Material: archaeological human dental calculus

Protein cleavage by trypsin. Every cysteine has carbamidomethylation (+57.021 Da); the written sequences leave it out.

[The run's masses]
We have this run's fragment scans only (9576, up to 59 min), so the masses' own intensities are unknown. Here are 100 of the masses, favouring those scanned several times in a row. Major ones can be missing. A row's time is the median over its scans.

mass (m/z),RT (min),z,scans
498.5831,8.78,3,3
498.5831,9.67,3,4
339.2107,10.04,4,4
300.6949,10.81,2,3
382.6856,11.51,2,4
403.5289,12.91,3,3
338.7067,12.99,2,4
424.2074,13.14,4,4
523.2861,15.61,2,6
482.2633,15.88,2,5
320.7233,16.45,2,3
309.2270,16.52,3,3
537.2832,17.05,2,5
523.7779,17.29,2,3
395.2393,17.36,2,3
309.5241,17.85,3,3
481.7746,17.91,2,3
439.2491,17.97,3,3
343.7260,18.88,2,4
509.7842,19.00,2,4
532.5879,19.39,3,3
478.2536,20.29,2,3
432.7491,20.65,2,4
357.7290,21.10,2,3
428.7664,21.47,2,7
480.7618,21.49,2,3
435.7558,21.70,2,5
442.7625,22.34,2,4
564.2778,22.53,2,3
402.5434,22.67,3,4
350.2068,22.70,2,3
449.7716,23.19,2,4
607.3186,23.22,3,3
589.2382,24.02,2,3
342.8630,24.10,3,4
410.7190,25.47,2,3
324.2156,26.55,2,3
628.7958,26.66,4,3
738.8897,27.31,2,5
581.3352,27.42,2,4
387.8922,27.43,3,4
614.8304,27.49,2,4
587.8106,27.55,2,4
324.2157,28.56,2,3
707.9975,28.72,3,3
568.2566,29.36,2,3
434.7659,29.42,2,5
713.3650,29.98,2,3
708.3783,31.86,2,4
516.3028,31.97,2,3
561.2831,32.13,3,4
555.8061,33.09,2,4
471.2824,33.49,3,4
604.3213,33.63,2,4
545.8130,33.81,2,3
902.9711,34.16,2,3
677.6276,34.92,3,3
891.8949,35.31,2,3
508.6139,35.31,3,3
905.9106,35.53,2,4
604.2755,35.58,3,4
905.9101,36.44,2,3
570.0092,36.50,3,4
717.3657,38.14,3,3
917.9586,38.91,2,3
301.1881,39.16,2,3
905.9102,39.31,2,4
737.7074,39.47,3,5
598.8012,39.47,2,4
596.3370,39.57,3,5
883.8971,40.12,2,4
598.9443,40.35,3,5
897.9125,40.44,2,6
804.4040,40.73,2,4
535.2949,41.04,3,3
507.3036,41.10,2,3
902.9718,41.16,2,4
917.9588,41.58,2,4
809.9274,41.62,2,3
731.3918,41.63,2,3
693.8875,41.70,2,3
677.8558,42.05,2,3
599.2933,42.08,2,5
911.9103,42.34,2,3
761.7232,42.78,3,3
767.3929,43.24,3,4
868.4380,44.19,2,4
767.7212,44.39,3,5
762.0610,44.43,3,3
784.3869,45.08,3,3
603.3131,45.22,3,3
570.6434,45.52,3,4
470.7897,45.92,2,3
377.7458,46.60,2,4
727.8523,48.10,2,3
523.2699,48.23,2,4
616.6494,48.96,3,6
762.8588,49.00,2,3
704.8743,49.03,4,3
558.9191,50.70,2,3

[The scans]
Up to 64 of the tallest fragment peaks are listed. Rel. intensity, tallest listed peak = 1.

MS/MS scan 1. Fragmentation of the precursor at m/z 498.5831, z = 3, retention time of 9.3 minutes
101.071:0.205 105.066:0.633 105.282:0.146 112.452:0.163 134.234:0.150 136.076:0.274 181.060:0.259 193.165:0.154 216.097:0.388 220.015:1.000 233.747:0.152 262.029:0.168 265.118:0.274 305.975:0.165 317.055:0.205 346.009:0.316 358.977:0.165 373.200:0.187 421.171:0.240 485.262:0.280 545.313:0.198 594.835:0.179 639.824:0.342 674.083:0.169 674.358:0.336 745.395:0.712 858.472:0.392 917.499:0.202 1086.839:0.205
Candidates, best first: {"SQYEQLAEQNRK": "90%"}
Source protein: Keratin, type I cytoskeletal 10 (KRT10, P13645) (or a close relative), a common contaminant
Fragment ions:
- 545.313: y4
- 674.358: y5
- 745.395: y6
- 373.200: y6^2+
- 858.472: y7
- 639.824: y10^2+
- 216.097: b2
- 485.262: y8-NH3^2+
- 421.171: int(QYE)
- 101.071: immonium Q
- 136.076: immonium Y

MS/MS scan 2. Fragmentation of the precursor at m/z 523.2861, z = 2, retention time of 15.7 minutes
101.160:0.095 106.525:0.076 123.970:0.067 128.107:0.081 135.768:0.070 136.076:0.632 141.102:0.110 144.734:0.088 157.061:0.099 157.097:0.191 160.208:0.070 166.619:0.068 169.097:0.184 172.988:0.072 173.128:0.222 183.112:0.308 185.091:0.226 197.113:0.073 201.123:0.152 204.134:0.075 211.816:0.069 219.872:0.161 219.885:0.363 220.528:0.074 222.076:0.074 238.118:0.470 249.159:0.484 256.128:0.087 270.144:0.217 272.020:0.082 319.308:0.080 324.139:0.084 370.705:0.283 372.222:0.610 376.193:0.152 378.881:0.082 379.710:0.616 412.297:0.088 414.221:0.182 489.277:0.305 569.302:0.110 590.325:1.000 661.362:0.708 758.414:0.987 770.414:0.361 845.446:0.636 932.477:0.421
Candidates, best first: {"LSSPATLNSR": "99%"}
Source protein: Trypsin (P00761, Sus scrofa), a common contaminant
Fragment ions:
- 376.193: y3
- 489.277: y4
- 590.325: y5
- 661.362: y6
- 758.414: y7
- 379.710: y7^2+
- 845.446: y8
- 932.477: y9
- 201.123: b2
- 370.705: y7-H2O^2+
- 414.221: y8-H2O^2+
- 183.112: b2-H2O
- 270.144: b3-H2O
- 173.128: a2
- 141.102: int(PA-CO)
- 157.097: int(SP-CO)
- 169.097: int(PA)
- 185.091: int(SP)
- 238.118: int(SPA-H2O)
- 256.128: int(SPA)

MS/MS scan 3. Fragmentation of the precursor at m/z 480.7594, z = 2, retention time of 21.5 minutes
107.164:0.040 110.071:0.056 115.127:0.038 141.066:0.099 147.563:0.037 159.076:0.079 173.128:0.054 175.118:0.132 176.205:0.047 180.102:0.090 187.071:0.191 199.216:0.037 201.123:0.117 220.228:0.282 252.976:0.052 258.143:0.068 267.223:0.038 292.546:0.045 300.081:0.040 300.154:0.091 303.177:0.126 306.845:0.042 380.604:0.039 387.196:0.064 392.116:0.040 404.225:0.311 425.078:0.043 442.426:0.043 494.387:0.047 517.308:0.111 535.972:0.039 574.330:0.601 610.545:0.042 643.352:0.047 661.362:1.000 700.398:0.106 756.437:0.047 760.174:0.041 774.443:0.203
Candidates, best first: {"ADLSGITGAR": "99%"}
Source protein: Alpha-1-antichymotrypsin (SERPINA3, P01011)
Fragment ions:
- 175.118: y1
- 303.177: y3
- 404.225: y4
- 517.308: y5
- 574.330: y6
- 661.362: y7
- 774.443: y8
- 187.071: b2
- 300.154: b3
- 387.196: y4-NH3
- 643.352: y7-H2O
- 756.437: y8-H2O
- 159.076: a2
- 173.128: int(LS-CO)
- 201.123: int(LS)
- 258.143: int(LSG)

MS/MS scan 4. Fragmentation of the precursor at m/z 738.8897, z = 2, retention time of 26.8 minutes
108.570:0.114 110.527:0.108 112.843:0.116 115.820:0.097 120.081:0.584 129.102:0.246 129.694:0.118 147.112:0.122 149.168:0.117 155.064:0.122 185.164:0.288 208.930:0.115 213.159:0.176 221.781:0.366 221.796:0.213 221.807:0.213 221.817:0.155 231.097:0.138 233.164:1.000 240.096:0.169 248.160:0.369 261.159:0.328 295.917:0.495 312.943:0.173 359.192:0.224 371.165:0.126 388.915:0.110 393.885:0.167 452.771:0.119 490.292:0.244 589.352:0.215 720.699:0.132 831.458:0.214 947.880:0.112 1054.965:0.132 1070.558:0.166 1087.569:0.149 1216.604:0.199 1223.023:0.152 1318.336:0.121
Candidates, best first: {"FLEQQNQVLETK": "99%"}
Source protein: Keratin, type II cytoskeletal 73 (KRT73, Q86Y46) (or a close relative), a common contaminant
Fragment ions:
- 147.112: y1
- 248.160: y2
- 490.292: y4
- 589.352: y5
- 831.458: y7
- 1087.569: y9
- 1216.604: y10
- 261.159: b2
- 129.102: y1-H2O
- 359.192: y3-H2O
- 1070.558: y9-NH3
- 233.164: a2
- 185.164: int(VL-CO)
- 213.159: int(VL)
- 231.097: int(ET)
- 371.165: int(QQN)
- 120.081: immonium F

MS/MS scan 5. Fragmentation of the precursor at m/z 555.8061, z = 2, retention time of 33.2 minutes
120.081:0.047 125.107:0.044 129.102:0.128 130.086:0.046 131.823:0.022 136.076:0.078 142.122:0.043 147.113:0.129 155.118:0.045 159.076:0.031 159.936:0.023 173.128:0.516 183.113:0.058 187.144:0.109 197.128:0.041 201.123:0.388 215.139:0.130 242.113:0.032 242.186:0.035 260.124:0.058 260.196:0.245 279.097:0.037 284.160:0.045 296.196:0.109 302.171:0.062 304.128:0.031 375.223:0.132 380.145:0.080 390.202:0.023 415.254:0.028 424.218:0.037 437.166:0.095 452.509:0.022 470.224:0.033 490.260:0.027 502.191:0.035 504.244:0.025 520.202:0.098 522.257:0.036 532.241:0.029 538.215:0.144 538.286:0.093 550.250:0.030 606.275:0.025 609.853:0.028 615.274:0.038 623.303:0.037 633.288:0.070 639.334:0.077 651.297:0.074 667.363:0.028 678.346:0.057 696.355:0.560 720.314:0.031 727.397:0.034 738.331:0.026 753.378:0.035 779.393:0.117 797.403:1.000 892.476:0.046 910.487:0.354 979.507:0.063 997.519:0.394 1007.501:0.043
Candidates, best first: {"LSITGTYDLK": "99%"}
Source protein: Alpha-1-antitrypsin (SERPINA1, P01009)
Fragment ions:
- 147.113: y1
- 260.196: y2
- 375.223: y3
- 538.286: y4
- 639.334: y5
- 696.355: y6
- 797.403: y7
- 910.487: y8
- 997.519: y9
- 201.123: b2
- 415.254: b4
- 129.102: y1-H2O
- 130.086: y1-NH3
- 242.186: y2-H2O
- 678.346: y6-H2O
- 779.393: y7-H2O
- 390.202: y7-H2O^2+
- 892.476: y8-H2O
- 979.507: y9-H2O
- 490.260: y9-H2O^2+
- 183.113: b2-H2O
- 296.196: b3-H2O
- 173.128: a2
- 159.076: int(TG)
- 187.144: int(IT-CO)
- 197.128: int(IT-H2O)
- 215.139: int(IT)
- 242.113: int(TGT-H2O)
- 260.124: int(TGT)
- 279.097: int(YD)
- 284.160: int(SIT-H2O)
- 302.171: int(SIT)
- 380.145: int(TYD)
- 437.166: int(GTYD)
- 136.076: immonium Y

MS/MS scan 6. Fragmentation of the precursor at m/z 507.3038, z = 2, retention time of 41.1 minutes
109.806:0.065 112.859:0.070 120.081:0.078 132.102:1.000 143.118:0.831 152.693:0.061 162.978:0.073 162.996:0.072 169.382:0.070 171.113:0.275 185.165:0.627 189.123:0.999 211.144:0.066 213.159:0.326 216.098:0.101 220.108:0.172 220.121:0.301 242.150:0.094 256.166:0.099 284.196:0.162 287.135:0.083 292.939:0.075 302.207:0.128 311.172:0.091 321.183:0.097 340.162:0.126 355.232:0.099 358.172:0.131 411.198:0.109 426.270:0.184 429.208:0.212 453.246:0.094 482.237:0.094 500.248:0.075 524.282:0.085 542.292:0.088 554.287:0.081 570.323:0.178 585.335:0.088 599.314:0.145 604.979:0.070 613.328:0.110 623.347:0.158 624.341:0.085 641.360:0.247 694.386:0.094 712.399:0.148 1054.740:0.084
Candidates, best first: {"LVAASQAALGL": "99%"}
Source protein: Albumin (ALB, P02768)
Fragment ions:
- 132.102: y1
- 189.123: y2
- 302.207: y3
- 213.159: b2
- 284.196: b3
- 355.232: b4
- 570.323: b6
- 641.360: b7
- 712.399: b8
- 171.113: y2-H2O
- 623.347: b7-H2O
- 694.386: b8-H2O
- 185.165: a2
- 216.098: int(SQ)
- 242.150: int(VAA)
- 256.166: int(AAL)
- 287.135: int(ASQ)
- 358.172: int(AASQ)

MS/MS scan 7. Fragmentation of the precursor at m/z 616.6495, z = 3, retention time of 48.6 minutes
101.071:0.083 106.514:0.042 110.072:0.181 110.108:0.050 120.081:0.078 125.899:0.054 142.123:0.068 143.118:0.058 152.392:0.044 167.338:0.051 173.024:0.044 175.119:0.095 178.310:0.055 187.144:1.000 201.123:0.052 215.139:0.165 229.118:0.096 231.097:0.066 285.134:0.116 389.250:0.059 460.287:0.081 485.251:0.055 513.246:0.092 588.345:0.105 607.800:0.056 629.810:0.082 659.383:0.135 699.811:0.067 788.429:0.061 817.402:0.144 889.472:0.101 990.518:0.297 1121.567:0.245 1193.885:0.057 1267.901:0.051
Candidates, best first: {"TIVEFHMTTEAQATIR": "99%"}
Source protein: BPI fold-containing family B member 1 (BPIFB1, Q8TDL5)
Fragment ions:
- 175.119: y1
- 389.250: y3
- 460.287: y4
- 588.345: y5
- 659.383: y6
- 788.429: y7
- 889.472: y8
- 990.518: y9
- 1121.567: y10
- 629.810: y11^2+
- 817.402: y14^2+
- 215.139: b2
- 187.144: a2
- 201.123: int(VE-CO)
- 229.118: int(VE)
- 231.097: int(TE)
- 285.134: int(FH)
- 513.246: int(VEFH)
- 101.071: immonium Q
- 110.072: immonium H
- 120.081: immonium F

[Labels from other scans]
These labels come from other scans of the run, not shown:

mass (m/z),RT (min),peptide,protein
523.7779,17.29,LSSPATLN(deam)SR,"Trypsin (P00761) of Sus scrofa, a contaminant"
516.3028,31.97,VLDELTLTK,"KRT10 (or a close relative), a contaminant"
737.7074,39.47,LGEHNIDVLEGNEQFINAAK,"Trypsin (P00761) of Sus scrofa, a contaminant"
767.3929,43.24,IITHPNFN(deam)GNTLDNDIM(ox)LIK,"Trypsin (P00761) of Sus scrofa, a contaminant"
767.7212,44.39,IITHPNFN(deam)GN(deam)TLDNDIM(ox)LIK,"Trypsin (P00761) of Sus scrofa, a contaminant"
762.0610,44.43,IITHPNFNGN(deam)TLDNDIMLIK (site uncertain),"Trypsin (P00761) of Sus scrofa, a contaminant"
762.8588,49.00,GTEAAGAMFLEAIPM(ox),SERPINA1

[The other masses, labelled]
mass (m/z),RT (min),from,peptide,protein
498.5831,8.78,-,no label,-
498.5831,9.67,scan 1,SQYEQLAEQNRK,"KRT10 (or a close relative), a contaminant"
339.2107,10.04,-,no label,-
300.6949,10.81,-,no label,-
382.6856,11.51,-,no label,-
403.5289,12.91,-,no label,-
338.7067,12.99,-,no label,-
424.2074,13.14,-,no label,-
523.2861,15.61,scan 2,LSSPATLNSR,"Trypsin (P00761) of Sus scrofa, a contaminant"
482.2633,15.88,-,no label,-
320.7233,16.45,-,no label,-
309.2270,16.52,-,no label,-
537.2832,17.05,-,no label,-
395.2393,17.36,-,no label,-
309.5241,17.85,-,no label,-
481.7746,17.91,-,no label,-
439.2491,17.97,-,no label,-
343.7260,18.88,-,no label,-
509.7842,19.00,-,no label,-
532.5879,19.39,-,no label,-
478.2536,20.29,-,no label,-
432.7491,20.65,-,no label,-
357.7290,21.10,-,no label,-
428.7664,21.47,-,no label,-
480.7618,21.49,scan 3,ADLSGITGAR,SERPINA3
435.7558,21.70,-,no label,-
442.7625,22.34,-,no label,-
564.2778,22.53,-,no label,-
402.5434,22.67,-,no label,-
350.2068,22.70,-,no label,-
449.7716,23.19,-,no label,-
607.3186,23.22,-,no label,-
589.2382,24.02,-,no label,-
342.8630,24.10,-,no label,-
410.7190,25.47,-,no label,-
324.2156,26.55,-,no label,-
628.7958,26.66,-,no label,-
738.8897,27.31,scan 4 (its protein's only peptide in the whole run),FLEQQNQVLETK,"KRT73 (or a close relative), a contaminant (rests on one peptide)"
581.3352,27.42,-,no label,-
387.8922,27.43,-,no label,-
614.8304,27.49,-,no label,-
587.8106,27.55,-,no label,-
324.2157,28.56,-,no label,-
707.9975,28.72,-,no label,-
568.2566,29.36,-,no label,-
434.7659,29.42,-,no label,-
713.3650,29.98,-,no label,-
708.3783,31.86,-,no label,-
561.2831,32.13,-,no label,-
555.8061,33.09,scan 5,LSITGTYDLK,SERPINA1
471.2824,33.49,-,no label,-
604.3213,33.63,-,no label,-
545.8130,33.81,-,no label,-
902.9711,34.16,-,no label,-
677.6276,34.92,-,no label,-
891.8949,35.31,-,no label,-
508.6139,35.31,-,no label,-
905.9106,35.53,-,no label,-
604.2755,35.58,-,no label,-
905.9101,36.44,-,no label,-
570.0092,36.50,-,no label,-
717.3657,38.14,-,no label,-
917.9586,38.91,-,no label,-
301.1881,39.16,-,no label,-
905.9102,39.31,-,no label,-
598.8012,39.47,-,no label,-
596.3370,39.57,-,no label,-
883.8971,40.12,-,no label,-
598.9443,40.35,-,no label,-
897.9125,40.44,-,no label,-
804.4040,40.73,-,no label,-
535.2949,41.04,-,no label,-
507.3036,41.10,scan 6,LVAASQAALGL,ALB
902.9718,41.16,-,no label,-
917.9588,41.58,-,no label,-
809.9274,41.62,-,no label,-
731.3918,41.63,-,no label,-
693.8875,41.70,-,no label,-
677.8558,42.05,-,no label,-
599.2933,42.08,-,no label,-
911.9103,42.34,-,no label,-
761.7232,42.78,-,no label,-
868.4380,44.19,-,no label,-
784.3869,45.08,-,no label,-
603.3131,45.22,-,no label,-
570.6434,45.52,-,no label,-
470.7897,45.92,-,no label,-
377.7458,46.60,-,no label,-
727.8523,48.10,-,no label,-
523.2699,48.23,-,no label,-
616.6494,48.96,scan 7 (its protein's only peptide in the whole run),TIVEFHMTTEAQATIR,BPIFB1 (rests on one peptide)
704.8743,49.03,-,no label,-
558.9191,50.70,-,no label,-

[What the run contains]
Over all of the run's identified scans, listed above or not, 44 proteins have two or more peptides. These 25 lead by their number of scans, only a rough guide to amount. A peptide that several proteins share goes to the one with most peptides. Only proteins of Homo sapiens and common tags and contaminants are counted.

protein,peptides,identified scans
"Trypsin (P00761, Sus scrofa), a common contaminant",11,43
"Keratin, type II cytoskeletal 1 (KRT1, P04264), a common contaminant",28,42
"Keratin, type I cytoskeletal 10 (KRT10, P13645), a common contaminant",24,34
"Albumin (ALB, P02768)",18,29
"Keratin, type II cytoskeletal 2 epidermal (KRT2, P35908), a common contaminant",17,23
"Alpha-1-antitrypsin (SERPINA1, P01009)",13,22
"Myeloperoxidase (MPO, P05164)",12,21
"Keratin, type I cytoskeletal 9 (KRT9, P35527), a common contaminant",14,18
"Antithrombin-III (SERPINC1, P01008)",9,18
"Keratin, type II cytoskeletal 5 (KRT5, P13647), a common contaminant",10,13
"Protein S100-A8 (S100A8, P05109)",6,8
"Lysozyme C (LYZ, P61626)",5,8
"Keratin, type II cytoskeletal 6A (KRT6A, P02538) (or a close relative), a common contaminant",6,7
"Myosin-7 (MYH7, P12883)",6,7
"Keratin, type I cytoskeletal 16 (KRT16, P08779), a common contaminant",5,7
"Alpha-1-antichymotrypsin (SERPINA3, P01011)",4,7
"Keratin, type I cytoskeletal 14 (KRT14, P02533), a common contaminant",6,6
"Prolactin-inducible protein (PIP, P12273)",4,6
"Neutrophil defensin 3 (DEFA3, P59666) (or a close relative)",4,5
"Cathepsin G (CTSG, P08311)",3,5
"Serine protease 1 (PRSS1, P00760, Bos taurus), a common contaminant",2,5
"Protein S100-A9 (S100A9, P06702)",4,4
"Alpha-S1-casein (CSN1S1, P02662, Bos taurus), a common contaminant",4,4
"Myeloblastin (PRTN3, P24158)",3,4
"Actin, cytoplasmic 2 (ACTG1, P63261) (or a close relative)",3,3